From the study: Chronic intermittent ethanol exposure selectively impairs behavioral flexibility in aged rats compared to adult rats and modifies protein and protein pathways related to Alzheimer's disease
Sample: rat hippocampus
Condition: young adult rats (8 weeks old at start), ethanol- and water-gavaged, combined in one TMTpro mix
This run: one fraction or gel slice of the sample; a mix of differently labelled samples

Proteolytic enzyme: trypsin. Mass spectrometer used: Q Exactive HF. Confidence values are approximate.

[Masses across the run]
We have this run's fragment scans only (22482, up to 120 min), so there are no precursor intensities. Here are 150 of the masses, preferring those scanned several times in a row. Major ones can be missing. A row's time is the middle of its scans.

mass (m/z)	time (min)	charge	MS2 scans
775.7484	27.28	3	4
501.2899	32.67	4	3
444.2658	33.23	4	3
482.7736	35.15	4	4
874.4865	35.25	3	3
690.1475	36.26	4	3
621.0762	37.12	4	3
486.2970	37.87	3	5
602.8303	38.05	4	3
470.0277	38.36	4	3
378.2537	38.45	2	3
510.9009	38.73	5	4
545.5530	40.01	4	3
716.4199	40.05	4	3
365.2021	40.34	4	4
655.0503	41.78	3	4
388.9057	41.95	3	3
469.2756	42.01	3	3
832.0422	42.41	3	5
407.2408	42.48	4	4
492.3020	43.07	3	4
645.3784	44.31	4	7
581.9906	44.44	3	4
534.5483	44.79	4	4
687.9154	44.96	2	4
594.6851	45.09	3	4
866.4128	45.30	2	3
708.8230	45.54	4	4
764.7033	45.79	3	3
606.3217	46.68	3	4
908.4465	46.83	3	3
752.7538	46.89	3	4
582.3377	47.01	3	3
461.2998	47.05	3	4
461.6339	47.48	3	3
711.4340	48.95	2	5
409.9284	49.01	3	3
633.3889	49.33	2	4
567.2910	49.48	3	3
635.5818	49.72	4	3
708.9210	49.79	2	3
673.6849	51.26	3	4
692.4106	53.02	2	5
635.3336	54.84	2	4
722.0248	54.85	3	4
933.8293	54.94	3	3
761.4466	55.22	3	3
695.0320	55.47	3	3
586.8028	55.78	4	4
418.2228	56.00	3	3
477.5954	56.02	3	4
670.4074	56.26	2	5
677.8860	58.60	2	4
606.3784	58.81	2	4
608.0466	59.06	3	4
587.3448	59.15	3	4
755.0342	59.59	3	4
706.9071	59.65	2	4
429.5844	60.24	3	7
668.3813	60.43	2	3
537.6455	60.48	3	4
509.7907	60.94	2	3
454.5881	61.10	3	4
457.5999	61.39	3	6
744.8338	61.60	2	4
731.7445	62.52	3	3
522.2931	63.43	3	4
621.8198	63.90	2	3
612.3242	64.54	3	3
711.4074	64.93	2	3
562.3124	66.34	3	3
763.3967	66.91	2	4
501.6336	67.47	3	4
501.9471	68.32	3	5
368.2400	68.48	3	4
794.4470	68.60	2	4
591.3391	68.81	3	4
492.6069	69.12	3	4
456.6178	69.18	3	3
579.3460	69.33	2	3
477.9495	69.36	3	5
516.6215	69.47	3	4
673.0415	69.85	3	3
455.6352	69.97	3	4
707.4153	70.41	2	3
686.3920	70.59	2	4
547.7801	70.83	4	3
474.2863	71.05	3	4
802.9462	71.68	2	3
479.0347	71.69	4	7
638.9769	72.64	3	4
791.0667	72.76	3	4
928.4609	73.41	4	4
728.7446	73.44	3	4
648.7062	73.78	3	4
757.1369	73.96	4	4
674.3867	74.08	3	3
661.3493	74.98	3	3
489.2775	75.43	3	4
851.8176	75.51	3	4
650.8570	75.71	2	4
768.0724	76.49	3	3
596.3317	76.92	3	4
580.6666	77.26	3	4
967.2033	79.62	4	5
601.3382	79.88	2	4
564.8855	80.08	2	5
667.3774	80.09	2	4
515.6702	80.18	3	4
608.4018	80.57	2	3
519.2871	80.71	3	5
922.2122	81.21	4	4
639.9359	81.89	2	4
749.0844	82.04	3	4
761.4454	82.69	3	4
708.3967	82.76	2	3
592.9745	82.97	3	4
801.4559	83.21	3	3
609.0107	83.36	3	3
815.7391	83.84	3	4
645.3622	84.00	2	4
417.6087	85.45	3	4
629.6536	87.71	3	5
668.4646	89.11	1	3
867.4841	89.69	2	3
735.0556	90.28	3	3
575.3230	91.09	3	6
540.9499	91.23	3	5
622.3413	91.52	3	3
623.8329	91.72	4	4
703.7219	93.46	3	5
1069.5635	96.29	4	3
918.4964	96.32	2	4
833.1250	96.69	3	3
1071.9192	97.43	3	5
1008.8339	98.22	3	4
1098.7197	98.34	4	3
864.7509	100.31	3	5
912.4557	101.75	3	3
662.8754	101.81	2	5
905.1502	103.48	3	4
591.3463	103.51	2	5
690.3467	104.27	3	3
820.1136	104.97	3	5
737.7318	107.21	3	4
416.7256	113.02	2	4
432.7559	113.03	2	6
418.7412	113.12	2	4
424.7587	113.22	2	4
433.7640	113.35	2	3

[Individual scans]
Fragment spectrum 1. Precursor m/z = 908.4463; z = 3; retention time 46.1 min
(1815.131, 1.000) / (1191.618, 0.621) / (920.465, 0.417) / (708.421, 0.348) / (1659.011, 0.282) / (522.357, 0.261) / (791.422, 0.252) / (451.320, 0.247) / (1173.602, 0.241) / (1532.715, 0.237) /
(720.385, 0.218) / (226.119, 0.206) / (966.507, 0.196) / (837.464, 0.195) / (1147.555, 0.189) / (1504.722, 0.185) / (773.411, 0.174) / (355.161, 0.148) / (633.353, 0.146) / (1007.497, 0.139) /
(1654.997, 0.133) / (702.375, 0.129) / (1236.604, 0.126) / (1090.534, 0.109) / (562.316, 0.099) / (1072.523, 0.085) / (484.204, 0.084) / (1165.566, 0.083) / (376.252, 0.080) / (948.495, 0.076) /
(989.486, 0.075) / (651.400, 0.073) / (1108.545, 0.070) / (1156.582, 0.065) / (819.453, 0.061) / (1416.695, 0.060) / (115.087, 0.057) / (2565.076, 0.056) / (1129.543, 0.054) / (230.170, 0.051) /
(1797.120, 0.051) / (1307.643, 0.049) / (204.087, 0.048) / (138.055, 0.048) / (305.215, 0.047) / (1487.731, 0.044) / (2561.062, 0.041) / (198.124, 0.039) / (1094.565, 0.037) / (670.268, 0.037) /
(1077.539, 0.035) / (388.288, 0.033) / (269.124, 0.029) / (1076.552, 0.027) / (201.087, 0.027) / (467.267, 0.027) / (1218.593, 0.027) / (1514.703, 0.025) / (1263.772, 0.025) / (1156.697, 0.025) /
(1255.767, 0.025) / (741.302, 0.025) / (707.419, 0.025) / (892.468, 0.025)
Putative peptide: (tmtpro)-AGEASAESTGAAD(-h2o)GAPQEEGEAK(tmtpro) (85%)
Identified fragments: 451.320 y(1); 522.357 y(2); 651.400 y(3); 708.421 y(4); 837.464 y(5); 966.507 y(6); 1094.565 y(7); 1191.618 y(8); 1416.695 y(11); 1487.731 y(12); 376.252 b(1); 562.316 b(3); 633.353 b(4); 720.385 b(5); 791.422 b(6); 920.465 b(7); 1007.497 b(8); 1108.545 b(9); 1165.566 b(10); 1236.604 b(11); 1307.643 b(12); 1532.715 b(15); 819.453 y(5)-H2O; 948.495 y(6)-H2O; 1076.552 y(7)-H2O; 1077.539 y(7)-NH3; 1173.602 y(8)-H2O; 702.375 b(5)-H2O; 773.411 b(6)-H2O; 989.486 b(8)-H2O; 1090.534 b(9)-H2O; 1147.555 b(10)-H2O; 1218.593 b(11)-H2O; 1514.703 b(15)-H2O; 892.468 a(7); 1504.722 a(15); 198.124 int PQ-CO; 201.087 int EA; 226.119 int PQ; 355.161 int PQE; 484.204 int PQEE; 670.268 int PQEEGE; 305.215 whole tag

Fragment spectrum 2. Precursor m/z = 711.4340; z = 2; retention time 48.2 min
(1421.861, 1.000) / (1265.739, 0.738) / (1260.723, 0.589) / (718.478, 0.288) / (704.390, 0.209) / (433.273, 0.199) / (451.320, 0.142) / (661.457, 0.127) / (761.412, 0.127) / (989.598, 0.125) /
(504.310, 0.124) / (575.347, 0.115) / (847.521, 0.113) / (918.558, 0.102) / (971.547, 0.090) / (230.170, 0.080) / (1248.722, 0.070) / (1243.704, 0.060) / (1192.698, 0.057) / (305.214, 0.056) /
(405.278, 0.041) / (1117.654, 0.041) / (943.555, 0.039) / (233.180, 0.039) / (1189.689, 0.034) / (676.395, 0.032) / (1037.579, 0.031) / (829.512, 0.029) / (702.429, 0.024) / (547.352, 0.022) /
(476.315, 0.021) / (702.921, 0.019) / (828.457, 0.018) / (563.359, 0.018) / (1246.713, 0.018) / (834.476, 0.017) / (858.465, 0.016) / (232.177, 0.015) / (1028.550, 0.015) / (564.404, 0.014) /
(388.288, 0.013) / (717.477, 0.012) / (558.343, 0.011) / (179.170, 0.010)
Putative peptide: (tmtpro)-QAAEGPLK(tmtpro) (99%)
Identified fragments: 451.320 y(1); 564.404 y(2); 661.457 y(3); 718.478 y(4); 847.521 y(5); 918.558 y(6); 989.598 y(7); 433.273 b(1); 504.310 b(2); 575.347 b(3); 704.390 b(4); 761.412 b(5); 858.465 b(6); 971.547 b(7); 829.512 y(5)-H2O; 405.278 a(1); 476.315 a(2); 547.352 a(3); 676.395 a(4); 943.555 a(7); 702.429 p-H2O(2+); 702.921 p-NH3(2+); 1421.861 p; 305.214 whole tag

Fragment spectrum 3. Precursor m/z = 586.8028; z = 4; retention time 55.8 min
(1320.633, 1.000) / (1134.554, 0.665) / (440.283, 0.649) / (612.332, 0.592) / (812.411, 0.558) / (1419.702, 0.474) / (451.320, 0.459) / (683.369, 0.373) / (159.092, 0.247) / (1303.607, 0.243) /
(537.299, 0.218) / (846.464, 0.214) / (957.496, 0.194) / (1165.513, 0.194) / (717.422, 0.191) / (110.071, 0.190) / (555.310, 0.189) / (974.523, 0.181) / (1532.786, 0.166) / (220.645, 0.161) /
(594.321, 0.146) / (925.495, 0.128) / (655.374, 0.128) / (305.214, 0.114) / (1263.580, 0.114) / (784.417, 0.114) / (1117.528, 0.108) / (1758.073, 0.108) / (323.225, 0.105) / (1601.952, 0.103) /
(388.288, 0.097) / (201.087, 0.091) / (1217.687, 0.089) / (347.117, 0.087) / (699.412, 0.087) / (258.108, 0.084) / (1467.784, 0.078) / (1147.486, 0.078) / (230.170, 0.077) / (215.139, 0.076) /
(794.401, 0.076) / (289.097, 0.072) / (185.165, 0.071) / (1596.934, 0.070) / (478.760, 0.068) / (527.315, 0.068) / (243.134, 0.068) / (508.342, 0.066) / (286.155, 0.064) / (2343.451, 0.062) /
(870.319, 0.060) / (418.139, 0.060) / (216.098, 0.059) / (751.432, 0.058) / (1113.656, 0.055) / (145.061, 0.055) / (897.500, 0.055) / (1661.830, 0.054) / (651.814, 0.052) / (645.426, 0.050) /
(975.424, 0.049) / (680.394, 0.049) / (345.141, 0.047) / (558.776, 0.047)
Putative peptide: (tmtpro)-YSGAELVWC(cam)QEEHK(tmtpro) (99%)
Identified fragments: 451.320 y(1); 717.422 y(3); 846.464 y(4); 974.523 y(5); 1134.554 y(6); 1320.633 y(7); 1419.702 y(8); 1532.786 y(9); 1661.830 y(10); 555.310 b(2); 612.332 b(3); 683.369 b(4); 812.411 b(5); 925.495 b(6); 699.412 y(3)-H2O; 957.496 y(5)-NH3; 478.760 y(5)-H2O(2+); 1117.528 y(6)-NH3; 558.776 y(6)-H2O(2+); 1303.607 y(7)-NH3; 651.814 y(7)-H2O(2+); 537.299 b(2)-H2O; 594.321 b(3)-H2O; 794.401 b(5)-H2O; 440.283 a(1); 527.315 a(2); 655.374 a(4); 784.417 a(5); 897.500 a(6); 145.061 int SG; 201.087 int AE; 215.139 int EL-CO; 216.098 int SGA; 243.134 int EL; 258.108 int QE; 286.155 int VW; 289.097 int C(cam)Q; 345.141 int SGAE; 347.117 int WC(cam); 418.139 int C(cam)QE; 110.071 imm H; 159.092 imm W; 305.214 whole tag

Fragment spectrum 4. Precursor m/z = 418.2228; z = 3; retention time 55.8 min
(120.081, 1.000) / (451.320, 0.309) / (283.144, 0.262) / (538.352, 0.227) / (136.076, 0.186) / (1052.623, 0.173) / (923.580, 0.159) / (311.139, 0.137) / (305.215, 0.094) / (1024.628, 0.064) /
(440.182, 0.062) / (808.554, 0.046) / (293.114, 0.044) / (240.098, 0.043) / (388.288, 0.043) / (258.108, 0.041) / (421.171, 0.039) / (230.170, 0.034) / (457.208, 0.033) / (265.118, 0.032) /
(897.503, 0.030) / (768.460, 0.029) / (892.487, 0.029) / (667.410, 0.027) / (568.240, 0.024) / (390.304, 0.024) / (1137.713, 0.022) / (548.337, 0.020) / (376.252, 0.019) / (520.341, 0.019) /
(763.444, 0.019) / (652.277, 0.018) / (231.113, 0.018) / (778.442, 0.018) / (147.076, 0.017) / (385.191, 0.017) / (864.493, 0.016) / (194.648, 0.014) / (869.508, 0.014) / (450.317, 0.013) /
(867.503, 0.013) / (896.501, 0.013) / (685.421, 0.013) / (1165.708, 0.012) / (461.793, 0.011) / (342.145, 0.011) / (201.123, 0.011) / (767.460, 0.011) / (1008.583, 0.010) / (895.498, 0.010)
Putative peptide: FYEQFSK(tmtpro) (98%)
Identified fragments: 451.320 y(1); 538.352 y(2); 685.421 y(3); 311.139 b(2); 440.182 b(3); 568.240 b(4); 520.341 y(2)-H2O; 667.410 y(3)-H2O; 283.144 a(2); 240.098 int EQ-H2O; 258.108 int EQ; 265.118 int YE-CO; 293.114 int YE; 421.171 int YEQ; 120.081 imm F; 136.076 imm Y; 305.215 whole tag

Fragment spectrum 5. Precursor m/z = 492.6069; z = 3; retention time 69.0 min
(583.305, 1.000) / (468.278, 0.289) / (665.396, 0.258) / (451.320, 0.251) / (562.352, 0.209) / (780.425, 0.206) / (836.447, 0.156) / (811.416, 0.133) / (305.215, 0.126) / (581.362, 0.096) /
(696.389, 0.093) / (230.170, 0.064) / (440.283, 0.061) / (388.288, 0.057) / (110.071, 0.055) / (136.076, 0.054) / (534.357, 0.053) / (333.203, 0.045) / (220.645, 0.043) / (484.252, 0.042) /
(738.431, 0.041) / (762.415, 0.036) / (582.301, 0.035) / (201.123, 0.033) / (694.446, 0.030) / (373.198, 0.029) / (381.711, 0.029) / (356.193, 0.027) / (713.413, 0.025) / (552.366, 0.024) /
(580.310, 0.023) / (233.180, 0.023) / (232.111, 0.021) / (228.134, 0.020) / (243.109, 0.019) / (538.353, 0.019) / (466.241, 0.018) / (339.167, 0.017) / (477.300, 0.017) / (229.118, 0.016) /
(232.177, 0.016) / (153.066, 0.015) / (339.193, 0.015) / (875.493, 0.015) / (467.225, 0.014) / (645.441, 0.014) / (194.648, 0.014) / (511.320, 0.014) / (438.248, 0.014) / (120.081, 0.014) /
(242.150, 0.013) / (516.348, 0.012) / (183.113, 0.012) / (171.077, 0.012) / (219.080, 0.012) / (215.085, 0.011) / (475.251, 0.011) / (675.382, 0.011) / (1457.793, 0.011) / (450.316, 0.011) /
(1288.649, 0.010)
Putative peptide: (tmtpro)-YDIDMT(-h2o)K(tmtpro) (90%)
Identified fragments: 451.320 y(1); 534.357 y(2); 665.396 y(3); 333.203 y(3)(2+); 780.425 y(4); 468.278 b(1); 583.305 b(2); 696.389 b(3); 811.416 b(4); 516.348 y(2)-H2O; 762.415 y(4)-H2O; 381.711 y(4)-H2O(2+); 875.493 y(5)-H2O; 438.248 y(5)-H2O(2+); 440.283 a(1); 201.123 int DI-CO; 215.085 int MT(-h2o); 229.118 int DI; 136.076 imm Y; 305.215 whole tag

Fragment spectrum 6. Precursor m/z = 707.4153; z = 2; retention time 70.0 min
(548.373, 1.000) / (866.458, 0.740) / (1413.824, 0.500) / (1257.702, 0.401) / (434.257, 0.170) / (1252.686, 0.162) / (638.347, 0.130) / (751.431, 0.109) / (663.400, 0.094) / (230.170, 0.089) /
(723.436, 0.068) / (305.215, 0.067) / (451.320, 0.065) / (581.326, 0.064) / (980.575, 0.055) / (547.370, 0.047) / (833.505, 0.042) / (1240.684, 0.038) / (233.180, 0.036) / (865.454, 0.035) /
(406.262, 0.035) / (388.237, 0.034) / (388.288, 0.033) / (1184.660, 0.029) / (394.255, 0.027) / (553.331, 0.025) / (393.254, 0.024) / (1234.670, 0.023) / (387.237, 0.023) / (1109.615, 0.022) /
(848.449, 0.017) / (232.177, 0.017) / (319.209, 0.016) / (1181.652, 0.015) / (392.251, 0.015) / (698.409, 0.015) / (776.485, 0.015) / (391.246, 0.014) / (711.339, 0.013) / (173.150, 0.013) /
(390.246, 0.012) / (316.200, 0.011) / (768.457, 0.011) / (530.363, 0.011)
Putative peptide: (tmtpro)-EFGIDPK(tmtpro) (99%)
Identified fragments: 451.320 y(1); 548.373 y(2); 663.400 y(3); 776.485 y(4); 833.505 y(5); 980.575 y(6); 434.257 b(1); 581.326 b(2); 638.347 b(3); 751.431 b(4); 866.458 b(5); 530.363 y(2)-H2O; 848.449 b(5)-H2O; 406.262 a(1); 553.331 a(2); 723.436 a(4); 698.409 p-H2O(2+); 1413.824 p; 305.215 whole tag

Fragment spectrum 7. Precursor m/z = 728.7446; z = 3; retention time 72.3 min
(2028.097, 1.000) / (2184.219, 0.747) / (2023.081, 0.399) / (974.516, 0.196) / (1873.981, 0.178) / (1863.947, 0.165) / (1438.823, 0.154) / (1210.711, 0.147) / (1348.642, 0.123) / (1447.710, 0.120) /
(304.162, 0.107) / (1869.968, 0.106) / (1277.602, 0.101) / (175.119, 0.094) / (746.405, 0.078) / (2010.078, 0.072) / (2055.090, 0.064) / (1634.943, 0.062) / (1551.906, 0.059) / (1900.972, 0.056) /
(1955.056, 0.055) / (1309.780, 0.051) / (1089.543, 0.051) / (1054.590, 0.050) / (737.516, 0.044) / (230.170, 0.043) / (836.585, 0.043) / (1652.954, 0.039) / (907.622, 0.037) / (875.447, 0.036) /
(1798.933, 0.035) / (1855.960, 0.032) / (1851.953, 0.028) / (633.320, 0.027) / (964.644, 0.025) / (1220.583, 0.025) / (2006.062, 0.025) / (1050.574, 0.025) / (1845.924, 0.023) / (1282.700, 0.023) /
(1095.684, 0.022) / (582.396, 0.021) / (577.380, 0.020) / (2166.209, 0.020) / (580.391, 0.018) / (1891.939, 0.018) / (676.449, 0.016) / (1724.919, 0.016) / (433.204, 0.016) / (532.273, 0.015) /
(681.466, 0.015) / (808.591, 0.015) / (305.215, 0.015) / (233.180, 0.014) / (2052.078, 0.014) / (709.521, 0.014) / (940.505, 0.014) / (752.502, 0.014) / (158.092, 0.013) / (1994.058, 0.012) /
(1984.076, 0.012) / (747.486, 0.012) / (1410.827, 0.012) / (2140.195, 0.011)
Putative peptide: (tmtpro)-K(tmtpro)VAGMDVELTVEER (99%)
Identified fragments: 175.119 y(1); 304.162 y(2); 433.204 y(3); 532.273 y(4); 633.320 y(5); 746.405 y(6); 875.447 y(7); 974.516 y(8); 1089.543 y(9); 1220.583 y(10); 1277.602 y(11); 1348.642 y(12); 1447.710 y(13); 737.516 b(1); 836.585 b(2); 907.622 b(3); 964.644 b(4); 1095.684 b(5); 1210.711 b(6); 1309.780 b(7); 1438.823 b(8); 1551.906 b(9); 1652.954 b(10); 158.092 y(1)-NH3; 1634.943 b(10)-H2O; 709.521 a(1); 808.591 a(2); 1410.827 a(8); 2184.219 p; 305.215 whole tag

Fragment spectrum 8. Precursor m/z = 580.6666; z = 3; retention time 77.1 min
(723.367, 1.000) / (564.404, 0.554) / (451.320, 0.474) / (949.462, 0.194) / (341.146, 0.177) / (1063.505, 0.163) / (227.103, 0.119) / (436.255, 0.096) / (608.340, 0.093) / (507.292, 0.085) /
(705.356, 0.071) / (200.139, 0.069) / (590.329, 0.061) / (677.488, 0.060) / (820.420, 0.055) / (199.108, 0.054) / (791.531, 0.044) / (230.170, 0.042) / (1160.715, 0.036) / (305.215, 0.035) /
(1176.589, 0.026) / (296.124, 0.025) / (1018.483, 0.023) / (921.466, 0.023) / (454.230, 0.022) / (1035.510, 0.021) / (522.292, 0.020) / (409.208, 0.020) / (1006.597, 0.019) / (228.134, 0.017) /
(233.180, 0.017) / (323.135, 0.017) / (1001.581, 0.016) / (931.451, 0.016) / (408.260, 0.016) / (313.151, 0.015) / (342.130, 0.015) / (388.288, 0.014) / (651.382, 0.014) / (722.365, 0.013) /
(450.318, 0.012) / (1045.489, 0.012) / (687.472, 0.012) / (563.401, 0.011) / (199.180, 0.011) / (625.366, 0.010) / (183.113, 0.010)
Putative peptide: (tmtpro)-MATDPENIIK(tmtpro) (99%)
Identified fragments: 451.320 y(1); 564.404 y(2); 677.488 y(3); 791.531 y(4); 436.255 b(1); 507.292 b(2); 608.340 b(3); 723.367 b(4); 820.420 b(5); 949.462 b(6); 1063.505 b(7); 1176.589 b(8); 590.329 b(3)-H2O; 705.356 b(4)-H2O; 931.451 b(6)-H2O; 1045.489 b(7)-H2O; 408.260 a(1); 921.466 a(6); 1035.510 a(7); 199.108 int PE-CO; 200.139 int NI-CO; 227.103 int PE; 228.134 int NI; 323.135 int PEN-H2O; 341.146 int PEN; 342.130 int DPE; 454.230 int PENI; 305.215 whole tag

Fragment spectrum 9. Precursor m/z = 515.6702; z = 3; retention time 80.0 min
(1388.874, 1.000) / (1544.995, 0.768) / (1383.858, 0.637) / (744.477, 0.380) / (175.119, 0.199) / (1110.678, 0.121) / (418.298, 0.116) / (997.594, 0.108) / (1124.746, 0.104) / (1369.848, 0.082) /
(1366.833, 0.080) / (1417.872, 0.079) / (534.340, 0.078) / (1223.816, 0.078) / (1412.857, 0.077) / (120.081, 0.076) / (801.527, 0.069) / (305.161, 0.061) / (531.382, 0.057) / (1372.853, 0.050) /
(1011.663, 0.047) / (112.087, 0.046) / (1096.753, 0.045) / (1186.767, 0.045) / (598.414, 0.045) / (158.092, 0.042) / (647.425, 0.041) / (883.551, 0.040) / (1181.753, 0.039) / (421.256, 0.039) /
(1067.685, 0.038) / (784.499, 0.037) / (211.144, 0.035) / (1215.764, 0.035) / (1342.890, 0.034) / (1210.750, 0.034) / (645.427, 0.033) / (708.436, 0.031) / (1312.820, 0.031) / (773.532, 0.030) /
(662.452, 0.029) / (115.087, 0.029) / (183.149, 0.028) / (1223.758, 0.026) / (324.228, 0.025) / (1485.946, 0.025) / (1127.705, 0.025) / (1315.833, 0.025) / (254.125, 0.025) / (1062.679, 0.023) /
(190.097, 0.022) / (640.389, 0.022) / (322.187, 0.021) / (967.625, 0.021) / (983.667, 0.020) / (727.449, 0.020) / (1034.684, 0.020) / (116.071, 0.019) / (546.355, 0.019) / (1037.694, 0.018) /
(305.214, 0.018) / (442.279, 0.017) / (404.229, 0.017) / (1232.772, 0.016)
Putative peptide: (tmtpro)-LINRPIIVFR (99%)
Identified fragments: 175.119 y(1); 322.187 y(2); 421.256 y(3); 534.340 y(4); 647.425 y(5); 744.477 y(6); 1127.705 y(9); 418.298 b(1); 531.382 b(2); 645.427 b(3); 801.527 b(4); 1011.663 b(6); 1124.746 b(7); 1223.816 b(8); 158.092 y(1)-NH3; 305.161 y(2)-NH3; 404.229 y(3)-NH3; 727.449 y(6)-NH3; 883.551 y(7)-NH3; 442.279 y(7)-NH3(2+); 997.594 y(8)-NH3; 1110.678 y(9)-NH3; 784.499 b(4)-NH3; 773.532 a(4); 983.667 a(6); 1096.753 a(7); 1544.995 p; 324.228 int PII; 112.087 imm R-NH3; 120.081 imm F; 305.214 whole tag

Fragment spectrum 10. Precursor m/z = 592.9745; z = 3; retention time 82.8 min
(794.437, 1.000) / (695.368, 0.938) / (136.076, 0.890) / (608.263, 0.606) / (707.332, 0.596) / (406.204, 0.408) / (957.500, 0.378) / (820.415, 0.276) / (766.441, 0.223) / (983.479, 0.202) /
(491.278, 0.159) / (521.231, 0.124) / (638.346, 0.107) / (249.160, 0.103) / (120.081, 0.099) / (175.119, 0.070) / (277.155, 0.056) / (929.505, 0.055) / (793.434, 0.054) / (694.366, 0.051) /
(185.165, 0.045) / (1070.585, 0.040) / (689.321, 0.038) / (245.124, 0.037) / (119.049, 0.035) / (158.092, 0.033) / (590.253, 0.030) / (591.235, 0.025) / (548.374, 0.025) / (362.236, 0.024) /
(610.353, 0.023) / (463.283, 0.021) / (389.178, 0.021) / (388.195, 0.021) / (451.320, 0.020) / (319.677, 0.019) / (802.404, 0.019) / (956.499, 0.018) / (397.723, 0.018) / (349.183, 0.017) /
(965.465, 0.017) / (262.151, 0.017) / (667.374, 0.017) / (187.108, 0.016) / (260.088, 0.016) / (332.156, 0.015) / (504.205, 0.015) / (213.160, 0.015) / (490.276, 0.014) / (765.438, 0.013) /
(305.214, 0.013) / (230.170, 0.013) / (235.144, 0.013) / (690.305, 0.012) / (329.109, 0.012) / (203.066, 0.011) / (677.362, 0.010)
Putative peptide: (tmtpro)-GEFGVYLVSDGSSR (99%)
Identified fragments: 175.119 y(1); 262.151 y(2); 349.183 y(3); 406.204 y(4); 521.231 y(5); 608.263 y(6); 707.332 y(7); 820.415 y(8); 983.479 y(9); 362.236 b(1); 491.278 b(2); 638.346 b(3); 695.368 b(4); 794.437 b(5); 957.500 b(6); 1070.585 b(7); 158.092 y(1)-NH3; 245.124 y(2)-NH3; 332.156 y(3)-NH3; 388.195 y(4)-H2O; 389.178 y(4)-NH3; 504.205 y(5)-NH3; 590.253 y(6)-H2O; 591.235 y(6)-NH3; 689.321 y(7)-H2O; 690.305 y(7)-NH3; 802.404 y(8)-H2O; 965.465 y(9)-H2O; 677.362 b(4)-H2O; 463.283 a(2); 610.353 a(3); 667.374 a(4); 766.441 a(5); 929.505 a(6); 185.165 int LV-CO; 187.108 int VS; 203.066 int SD; 213.160 int LV; 249.160 int YL-CO; 260.088 int SDG; 277.155 int YL; 120.081 imm F; 136.076 imm Y; 305.214 whole tag

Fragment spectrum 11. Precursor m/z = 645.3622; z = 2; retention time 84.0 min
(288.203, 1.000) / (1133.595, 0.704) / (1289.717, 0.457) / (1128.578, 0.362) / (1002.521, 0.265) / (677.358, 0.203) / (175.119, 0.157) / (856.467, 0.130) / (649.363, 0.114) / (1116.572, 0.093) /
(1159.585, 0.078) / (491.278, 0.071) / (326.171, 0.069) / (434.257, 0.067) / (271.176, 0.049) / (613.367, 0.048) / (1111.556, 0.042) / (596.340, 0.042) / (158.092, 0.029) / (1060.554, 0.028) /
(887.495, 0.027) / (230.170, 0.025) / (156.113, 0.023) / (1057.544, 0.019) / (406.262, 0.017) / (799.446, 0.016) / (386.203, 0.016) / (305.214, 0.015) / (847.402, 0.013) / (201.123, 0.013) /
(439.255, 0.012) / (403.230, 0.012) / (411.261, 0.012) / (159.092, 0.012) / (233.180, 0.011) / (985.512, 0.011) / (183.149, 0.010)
Putative peptide: (tmtpro)-EGWPLDIR (99%)
Identified fragments: 175.119 y(1); 288.203 y(2); 403.230 y(3); 613.367 y(5); 799.446 y(6); 856.467 y(7); 434.257 b(1); 491.278 b(2); 677.358 b(3); 887.495 b(5); 1002.521 b(6); 158.092 y(1)-NH3; 271.176 y(2)-NH3; 386.203 y(3)-NH3; 596.340 y(5)-NH3; 406.262 a(1); 649.363 a(3); 1289.717 p; 326.171 int PLD; 439.255 int PLDI; 159.092 imm W; 305.214 whole tag

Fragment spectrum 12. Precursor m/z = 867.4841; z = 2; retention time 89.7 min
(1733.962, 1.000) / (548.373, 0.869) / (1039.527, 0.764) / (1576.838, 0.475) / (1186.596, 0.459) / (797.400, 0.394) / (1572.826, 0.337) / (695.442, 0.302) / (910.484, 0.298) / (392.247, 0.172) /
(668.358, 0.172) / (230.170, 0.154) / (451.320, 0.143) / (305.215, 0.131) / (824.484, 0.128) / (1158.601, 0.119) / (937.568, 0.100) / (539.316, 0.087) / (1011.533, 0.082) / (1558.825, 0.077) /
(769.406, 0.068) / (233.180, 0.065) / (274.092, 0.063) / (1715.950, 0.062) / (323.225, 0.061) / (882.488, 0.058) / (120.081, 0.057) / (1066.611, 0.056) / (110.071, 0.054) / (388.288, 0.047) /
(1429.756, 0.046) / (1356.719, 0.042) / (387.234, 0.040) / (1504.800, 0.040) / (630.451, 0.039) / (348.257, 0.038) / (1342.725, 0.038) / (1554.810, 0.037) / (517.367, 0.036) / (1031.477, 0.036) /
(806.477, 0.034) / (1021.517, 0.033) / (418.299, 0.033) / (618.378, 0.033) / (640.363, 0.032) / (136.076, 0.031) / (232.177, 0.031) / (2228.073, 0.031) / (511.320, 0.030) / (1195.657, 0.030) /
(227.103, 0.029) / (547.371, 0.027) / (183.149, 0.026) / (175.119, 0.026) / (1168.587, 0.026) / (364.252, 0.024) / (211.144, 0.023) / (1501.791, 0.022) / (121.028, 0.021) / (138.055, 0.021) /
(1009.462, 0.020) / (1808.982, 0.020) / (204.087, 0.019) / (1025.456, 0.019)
Putative peptide: (tmtpro)-SFEELEFPK(tmtpro) (99%)
Identified fragments: 451.320 y(1); 548.373 y(2); 695.442 y(3); 824.484 y(4); 937.568 y(5); 1066.611 y(6); 1195.657 y(7); 1342.725 y(8); 392.247 b(1); 539.316 b(2); 668.358 b(3); 797.400 b(4); 910.484 b(5); 1039.527 b(6); 1186.596 b(7); 806.477 y(4)-H2O; 1021.517 b(6)-H2O; 1168.587 b(7)-H2O; 364.252 a(1); 511.320 a(2); 640.363 a(3); 769.406 a(4); 882.488 a(5); 1011.533 a(6); 1158.601 a(7); 1733.962 p; 120.081 imm F; 305.215 whole tag

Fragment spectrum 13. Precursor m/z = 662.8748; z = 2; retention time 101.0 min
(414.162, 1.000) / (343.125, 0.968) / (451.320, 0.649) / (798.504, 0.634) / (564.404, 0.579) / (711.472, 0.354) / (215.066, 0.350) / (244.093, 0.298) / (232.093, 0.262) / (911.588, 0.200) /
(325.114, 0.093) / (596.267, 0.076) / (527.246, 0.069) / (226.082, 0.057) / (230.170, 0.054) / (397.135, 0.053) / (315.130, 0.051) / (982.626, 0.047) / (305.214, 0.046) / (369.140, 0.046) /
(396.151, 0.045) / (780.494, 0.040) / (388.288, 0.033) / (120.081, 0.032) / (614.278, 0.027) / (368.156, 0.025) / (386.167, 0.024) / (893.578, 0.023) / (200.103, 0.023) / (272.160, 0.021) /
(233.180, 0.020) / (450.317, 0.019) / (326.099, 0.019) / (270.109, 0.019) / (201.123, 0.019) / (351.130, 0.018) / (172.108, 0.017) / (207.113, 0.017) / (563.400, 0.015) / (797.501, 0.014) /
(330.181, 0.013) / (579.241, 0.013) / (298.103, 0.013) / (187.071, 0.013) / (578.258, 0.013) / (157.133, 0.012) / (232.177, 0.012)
Putative peptide: (ac)-GDQALSFLK(tmtpro) (99%)
Identified fragments: 451.320 y(1); 564.404 y(2); 711.472 y(3); 798.504 y(4); 911.588 y(5); 982.626 y(6); 215.066 b(2); 343.125 b(3); 414.162 b(4); 527.246 b(5); 614.278 b(6); 780.494 y(4)-H2O; 893.578 y(5)-H2O; 325.114 b(3)-H2O; 326.099 b(3)-NH3; 396.151 b(4)-H2O; 397.135 b(4)-NH3; 596.267 b(6)-H2O; 187.071 a(2); 315.130 a(3); 386.167 a(4); 172.108 int QA-CO; 200.103 int QA; 201.123 int LS; 244.093 int DQ; 272.160 int ALS; 120.081 imm F; 305.214 whole tag

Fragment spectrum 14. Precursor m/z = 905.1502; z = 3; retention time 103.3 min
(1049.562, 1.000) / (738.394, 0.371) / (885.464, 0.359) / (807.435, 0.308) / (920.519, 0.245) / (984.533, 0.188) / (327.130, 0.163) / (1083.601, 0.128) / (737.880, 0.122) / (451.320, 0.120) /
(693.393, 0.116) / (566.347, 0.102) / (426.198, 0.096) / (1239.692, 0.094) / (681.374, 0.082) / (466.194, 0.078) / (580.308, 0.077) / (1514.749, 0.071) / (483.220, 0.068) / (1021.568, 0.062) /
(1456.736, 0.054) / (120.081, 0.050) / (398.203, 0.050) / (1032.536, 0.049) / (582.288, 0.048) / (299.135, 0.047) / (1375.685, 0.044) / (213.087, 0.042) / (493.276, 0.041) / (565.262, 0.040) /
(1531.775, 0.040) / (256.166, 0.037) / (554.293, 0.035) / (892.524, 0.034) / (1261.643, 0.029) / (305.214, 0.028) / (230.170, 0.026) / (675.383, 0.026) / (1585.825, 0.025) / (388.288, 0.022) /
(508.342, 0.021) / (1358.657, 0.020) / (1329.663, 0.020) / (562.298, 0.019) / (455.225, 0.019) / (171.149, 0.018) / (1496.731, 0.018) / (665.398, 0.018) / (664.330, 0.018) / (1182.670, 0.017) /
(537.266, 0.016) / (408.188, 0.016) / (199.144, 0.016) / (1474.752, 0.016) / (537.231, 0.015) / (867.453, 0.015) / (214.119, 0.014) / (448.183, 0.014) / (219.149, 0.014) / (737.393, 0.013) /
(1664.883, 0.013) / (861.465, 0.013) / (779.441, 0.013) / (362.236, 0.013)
Putative peptide: (tmtpro)-GMSLNLEPDNVGVVVFGN(deam)DK(tmtpro) (99%)
Identified fragments: 451.320 y(1); 566.347 y(2); 681.374 y(3); 738.394 y(4); 885.464 y(5); 984.533 y(6); 1083.601 y(7); 1182.670 y(8); 1239.692 y(9); 1664.883 y(13); 362.236 b(1); 493.276 b(2); 580.308 b(3); 693.393 b(4); 807.435 b(5); 920.519 b(6); 1049.562 b(7); 1261.643 b(9); 1375.685 b(10); 1474.752 b(11); 1531.775 b(12); 867.453 y(5)-H2O; 562.298 b(3)-H2O; 675.383 b(4)-H2O; 1032.536 b(7)-NH3; 1358.657 b(10)-NH3; 1456.736 b(11)-H2O; 1514.749 b(12)-NH3; 665.398 a(4); 779.441 a(5); 892.524 a(6); 1021.568 a(7); 171.149 int VV-CO; 199.144 int VV; 213.087 int PD; 214.119 int NV; 256.166 int VGV; 327.130 int PDN; 426.198 int PDNV; 483.220 int PDNVG; 582.288 int PDNVGV; 120.081 imm F; 305.214 whole tag

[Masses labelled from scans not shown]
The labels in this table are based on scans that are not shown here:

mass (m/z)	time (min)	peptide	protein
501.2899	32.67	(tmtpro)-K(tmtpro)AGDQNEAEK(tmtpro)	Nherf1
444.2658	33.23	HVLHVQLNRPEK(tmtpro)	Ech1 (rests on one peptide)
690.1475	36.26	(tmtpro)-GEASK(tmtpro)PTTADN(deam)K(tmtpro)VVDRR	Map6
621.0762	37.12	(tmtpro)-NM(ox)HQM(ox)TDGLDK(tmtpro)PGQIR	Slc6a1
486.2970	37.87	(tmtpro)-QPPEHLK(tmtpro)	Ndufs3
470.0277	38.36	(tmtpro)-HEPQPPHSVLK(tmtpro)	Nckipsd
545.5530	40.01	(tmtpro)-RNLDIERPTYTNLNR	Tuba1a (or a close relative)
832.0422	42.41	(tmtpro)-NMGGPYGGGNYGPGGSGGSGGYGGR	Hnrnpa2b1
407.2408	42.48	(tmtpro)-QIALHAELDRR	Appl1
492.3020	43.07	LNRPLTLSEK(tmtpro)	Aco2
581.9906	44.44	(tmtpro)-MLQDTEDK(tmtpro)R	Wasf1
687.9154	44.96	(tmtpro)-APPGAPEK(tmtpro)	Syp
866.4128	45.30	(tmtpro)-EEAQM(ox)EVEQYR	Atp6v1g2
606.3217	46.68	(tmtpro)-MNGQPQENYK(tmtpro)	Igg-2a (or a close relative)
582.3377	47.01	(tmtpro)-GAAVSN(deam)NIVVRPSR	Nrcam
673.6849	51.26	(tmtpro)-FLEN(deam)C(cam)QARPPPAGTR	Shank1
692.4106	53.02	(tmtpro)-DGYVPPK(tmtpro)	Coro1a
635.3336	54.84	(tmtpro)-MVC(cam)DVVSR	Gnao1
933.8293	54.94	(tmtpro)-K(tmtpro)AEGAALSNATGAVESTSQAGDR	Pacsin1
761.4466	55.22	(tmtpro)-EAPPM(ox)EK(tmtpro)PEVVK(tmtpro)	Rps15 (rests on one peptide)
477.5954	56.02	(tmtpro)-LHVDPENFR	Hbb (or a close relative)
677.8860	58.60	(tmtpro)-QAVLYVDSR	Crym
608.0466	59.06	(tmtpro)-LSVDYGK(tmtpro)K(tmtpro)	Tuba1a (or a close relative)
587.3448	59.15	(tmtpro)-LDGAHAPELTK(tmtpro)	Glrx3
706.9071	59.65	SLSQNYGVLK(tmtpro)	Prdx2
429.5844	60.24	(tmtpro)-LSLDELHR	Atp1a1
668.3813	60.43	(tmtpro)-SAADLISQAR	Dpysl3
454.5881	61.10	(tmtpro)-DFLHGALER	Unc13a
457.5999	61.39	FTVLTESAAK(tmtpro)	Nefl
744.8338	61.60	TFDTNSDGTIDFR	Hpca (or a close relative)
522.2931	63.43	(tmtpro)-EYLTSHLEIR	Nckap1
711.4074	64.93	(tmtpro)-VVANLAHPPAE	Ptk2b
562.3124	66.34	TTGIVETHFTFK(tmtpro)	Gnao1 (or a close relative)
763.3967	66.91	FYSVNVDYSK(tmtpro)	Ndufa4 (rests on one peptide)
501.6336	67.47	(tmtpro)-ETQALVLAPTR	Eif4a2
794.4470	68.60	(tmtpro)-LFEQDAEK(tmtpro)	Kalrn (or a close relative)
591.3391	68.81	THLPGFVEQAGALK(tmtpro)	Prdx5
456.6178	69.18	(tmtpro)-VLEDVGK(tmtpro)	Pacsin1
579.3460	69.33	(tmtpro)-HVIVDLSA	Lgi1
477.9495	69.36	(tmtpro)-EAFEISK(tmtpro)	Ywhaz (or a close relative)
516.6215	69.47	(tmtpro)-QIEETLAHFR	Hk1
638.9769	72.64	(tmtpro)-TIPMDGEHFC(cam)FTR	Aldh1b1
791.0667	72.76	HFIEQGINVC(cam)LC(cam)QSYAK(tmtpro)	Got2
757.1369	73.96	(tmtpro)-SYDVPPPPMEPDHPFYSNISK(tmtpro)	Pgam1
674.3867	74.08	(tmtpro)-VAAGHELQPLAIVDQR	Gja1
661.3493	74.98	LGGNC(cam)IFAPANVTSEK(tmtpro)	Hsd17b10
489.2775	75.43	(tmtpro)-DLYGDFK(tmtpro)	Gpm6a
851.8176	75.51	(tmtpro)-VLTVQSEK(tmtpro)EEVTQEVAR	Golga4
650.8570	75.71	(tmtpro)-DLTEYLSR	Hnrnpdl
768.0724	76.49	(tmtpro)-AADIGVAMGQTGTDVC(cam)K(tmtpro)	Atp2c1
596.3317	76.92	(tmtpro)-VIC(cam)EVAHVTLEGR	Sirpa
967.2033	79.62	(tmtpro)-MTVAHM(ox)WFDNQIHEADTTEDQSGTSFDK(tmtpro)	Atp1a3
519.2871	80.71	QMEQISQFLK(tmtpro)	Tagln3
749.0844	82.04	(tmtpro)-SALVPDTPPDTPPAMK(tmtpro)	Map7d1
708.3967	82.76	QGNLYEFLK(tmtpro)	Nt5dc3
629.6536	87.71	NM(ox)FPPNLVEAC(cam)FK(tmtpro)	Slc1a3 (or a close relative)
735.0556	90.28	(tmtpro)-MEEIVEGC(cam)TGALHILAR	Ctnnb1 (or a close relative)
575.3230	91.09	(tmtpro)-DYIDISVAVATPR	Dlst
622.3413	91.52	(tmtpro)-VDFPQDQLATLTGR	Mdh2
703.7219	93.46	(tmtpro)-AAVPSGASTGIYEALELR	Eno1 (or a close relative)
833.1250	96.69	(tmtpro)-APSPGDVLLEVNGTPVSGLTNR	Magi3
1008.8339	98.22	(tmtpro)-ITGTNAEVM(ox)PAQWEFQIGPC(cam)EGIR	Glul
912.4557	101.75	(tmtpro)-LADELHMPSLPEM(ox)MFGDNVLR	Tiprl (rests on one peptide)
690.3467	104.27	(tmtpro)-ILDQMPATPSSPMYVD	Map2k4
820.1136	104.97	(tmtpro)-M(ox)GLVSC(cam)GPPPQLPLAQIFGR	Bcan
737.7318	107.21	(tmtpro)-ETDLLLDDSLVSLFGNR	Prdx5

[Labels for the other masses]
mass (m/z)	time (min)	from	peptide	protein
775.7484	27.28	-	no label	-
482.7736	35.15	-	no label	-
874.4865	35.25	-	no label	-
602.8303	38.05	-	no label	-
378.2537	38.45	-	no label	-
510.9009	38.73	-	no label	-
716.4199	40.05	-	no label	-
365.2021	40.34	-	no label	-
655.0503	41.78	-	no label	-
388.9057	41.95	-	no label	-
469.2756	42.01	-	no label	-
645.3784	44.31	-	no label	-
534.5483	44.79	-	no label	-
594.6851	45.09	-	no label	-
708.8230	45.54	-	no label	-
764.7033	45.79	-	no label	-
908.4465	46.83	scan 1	(tmtpro)-AGEASAESTGAAD(-h2o)GAPQEEGEAK(tmtpro)	Basp1
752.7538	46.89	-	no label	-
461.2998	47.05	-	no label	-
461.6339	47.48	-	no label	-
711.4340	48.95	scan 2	(tmtpro)-QAAEGPLK(tmtpro)	Gapdh
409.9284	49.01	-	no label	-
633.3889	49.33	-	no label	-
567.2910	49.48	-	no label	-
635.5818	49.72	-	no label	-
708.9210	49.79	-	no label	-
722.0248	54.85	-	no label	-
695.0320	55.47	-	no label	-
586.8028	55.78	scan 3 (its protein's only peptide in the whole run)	(tmtpro)-YSGAELVWC(cam)QEEHK(tmtpro)	Ogdhl (rests on one peptide)
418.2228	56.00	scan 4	FYEQFSK(tmtpro)	Hsp90aa1
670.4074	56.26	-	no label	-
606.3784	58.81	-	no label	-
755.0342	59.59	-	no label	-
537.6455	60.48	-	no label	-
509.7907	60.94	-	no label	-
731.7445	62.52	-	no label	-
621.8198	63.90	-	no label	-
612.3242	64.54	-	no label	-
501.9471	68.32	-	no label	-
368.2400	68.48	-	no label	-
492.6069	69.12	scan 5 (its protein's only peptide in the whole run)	(tmtpro)-YDIDMT(-h2o)K(tmtpro)	Ndufs8 (rests on one peptide)
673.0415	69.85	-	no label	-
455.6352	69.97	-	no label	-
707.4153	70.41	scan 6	(tmtpro)-EFGIDPK(tmtpro)	Gpi
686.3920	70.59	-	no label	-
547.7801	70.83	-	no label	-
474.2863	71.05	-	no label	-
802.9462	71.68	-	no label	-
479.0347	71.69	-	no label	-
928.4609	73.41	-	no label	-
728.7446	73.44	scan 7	(tmtpro)-K(tmtpro)VAGMDVELTVEER	Ywhae
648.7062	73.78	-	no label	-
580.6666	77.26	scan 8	(tmtpro)-MATDPENIIK(tmtpro)	Syp
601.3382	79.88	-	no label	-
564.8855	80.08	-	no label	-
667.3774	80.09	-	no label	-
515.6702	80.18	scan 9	(tmtpro)-LINRPIIVFR	Fscn1
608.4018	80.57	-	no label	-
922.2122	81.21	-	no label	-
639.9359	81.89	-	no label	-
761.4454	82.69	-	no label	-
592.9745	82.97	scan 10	(tmtpro)-GEFGVYLVSDGSSR	Ndufs2
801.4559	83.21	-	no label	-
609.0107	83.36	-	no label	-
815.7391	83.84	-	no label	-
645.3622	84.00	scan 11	(tmtpro)-EGWPLDIR	Aco2
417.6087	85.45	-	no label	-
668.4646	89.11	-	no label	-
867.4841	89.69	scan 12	(tmtpro)-SFEELEFPK(tmtpro)	Phkb
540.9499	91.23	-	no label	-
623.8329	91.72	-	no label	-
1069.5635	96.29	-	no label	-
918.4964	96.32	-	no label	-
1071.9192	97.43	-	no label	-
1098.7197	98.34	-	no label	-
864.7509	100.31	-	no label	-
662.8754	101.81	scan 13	(ac)-GDQALSFLK(tmtpro)	Slc25a4
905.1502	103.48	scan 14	(tmtpro)-GMSLNLEPDNVGVVVFGN(deam)DK(tmtpro)	Atp5f1a
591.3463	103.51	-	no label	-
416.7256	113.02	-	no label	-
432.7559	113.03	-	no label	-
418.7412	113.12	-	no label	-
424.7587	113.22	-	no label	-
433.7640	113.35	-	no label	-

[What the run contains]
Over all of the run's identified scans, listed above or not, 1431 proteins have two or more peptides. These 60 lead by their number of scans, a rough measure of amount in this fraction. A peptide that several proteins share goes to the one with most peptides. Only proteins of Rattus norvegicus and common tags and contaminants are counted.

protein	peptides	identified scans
Sodium/potassium-transporting ATPase subunit alpha-3 (Atp1a3, P06687)	21	57
Spectrin beta chain (Sptbn1, A6JQC5)	27	53
Spectrin alpha chain, non-erythrocytic 1 (Sptan1, P16086)	37	51
Dihydropyrimidinase-related protein 2 (Dpysl2, A0A8I6ANE0)	11	51
Tubulin alpha-1A chain (Tuba1a, P68370) (or a close relative)	20	49
Glyceraldehyde-3-phosphate dehydrogenase (Gapdh, P04797)	15	43
Microtubule-associated protein 2 (Map2, P15146)	21	42
Actin, cytoplasmic 2 (Actg1, P63259) (or a close relative)	16	39
Guanine nucleotide-binding protein G(o) subunit alpha (Gnao1, P59215)	10	38
Excitatory amino acid transporter 2 (Slc1a2, P31596)	9	35
ATP synthase F(1) complex subunit alpha, mitochondrial (Atp5f1a, P15999)	9	33
Thy-1 membrane glycoprotein (Thy1, P01830)	2	33
Dynamin-1 (Dnm1, P21575)	15	32
ATP synthase F(1) complex catalytic subunit beta, mitochondrial (Atp5f1b, P10719)	12	32
Cytoplasmic dynein 1 heavy chain 1 (Dync1h1, P38650)	26	30
Tubulin beta-5 chain (Tubb5, P69897)	23	30
Ankyrin 2 (Ank2, A0A0G2KAS9)	19	30
Pyruvate kinase PKM (Pkm, P11980)	18	29
Neural cell adhesion molecule 1 (Ncam1, P13596)	11	29
Aconitate hydratase, mitochondrial (Aco2, Q9ER34)	14	27
Calcium/calmodulin-dependent protein kinase type II subunit alpha (Camk2a, P11275)	18	26
Gamma-enolase (Eno2, P07323)	10	26
Heat shock protein HSP 90-alpha (Hsp90aa1, P82995)	16	25
Microtubule-associated protein 1B (Map1b, P15205)	17	24
60 kDa heat shock protein, mitochondrial (Hspd1, P63039)	12	24
Brain acid soluble protein 1 (Basp1, Q05175)	10	24
Microtubule-associated protein 1A (Map1a, P34926)	18	23
Spectrin beta chain, non-erythrocytic 2 (Sptbn2, Q9QWN8)	17	23
V-type proton ATPase subunit B, brain isoform (Atp6v1b2, P62815)	12	23
Tyrosine-protein phosphatase non-receptor type substrate 1 (Sirpa, P97710)	5	23
Protein piccolo (Pclo, Q9JKS6)	16	22
Sodium/potassium-transporting ATPase subunit alpha-1 (Atp1a1, P06685)	11	22
14-3-3 protein epsilon (Ywhae, P62260)	11	21
Malate dehydrogenase, mitochondrial (Mdh2, P04636)	9	21
Fructose-bisphosphate aldolase A (Aldoa, P05065)	15	20
Alpha-enolase (Eno1, P04764)	10	20
Tubulin beta-2A chain (Tubb2a, P85108)	5	20
Heat shock 70 kDa protein 4 (Hspa4, O88600)	13	19
Synaptophysin (Syp, P07825)	5	19
Protein bassoon (Bsn, O88778)	15	18
Aspartate aminotransferase, mitochondrial (Got2, P00507)	11	18
Hexokinase-1 (Hk1, P05708)	9	18
14-3-3 protein zeta/delta (Ywhaz, P63102)	7	18
ADP/ATP translocase 2 (Slc25a5, Q09073)	6	18
Calcineurin subunit B type 1 (Ppp3r1, P63100)	5	18
Ryanodine receptor 2 (Ryr2, B0LPN4)	16	17
Clathrin heavy chain 1 (Cltc, P11442)	15	17
Syntaxin-binding protein 1 (Stxbp1, P61765)	11	17
Sodium/potassium-transporting ATPase subunit alpha-2 (Atp1a2, P06686)	7	17
Gap junction alpha-1 protein (Gja1, P08050)	4	17
Microtubule-associated protein tau (Mapt, P19332)	9	16
Protein kinase C and casein kinase substrate in neurons protein 1 (Pacsin1, Q9Z0W5)	8	16
Alpha-internexin (Ina, P23565)	8	16
Dihydrolipoyl dehydrogenase, mitochondrial (Dld, Q6P6R2)	4	16
Microtubule-actin cross-linking factor 1 (Macf1, D3ZHV2)	15	15
Fatty acid synthase (Fasn, P12785)	12	15
Phosphoglycerate kinase 1 (Pgk1, P16617)	11	15
Neurofilament medium polypeptide (Nefm, P12839)	9	15
Phosphoglycerate mutase 1 (Pgam1, P25113)	9	15
Alpha-adducin (Add1, Q63028)	8	15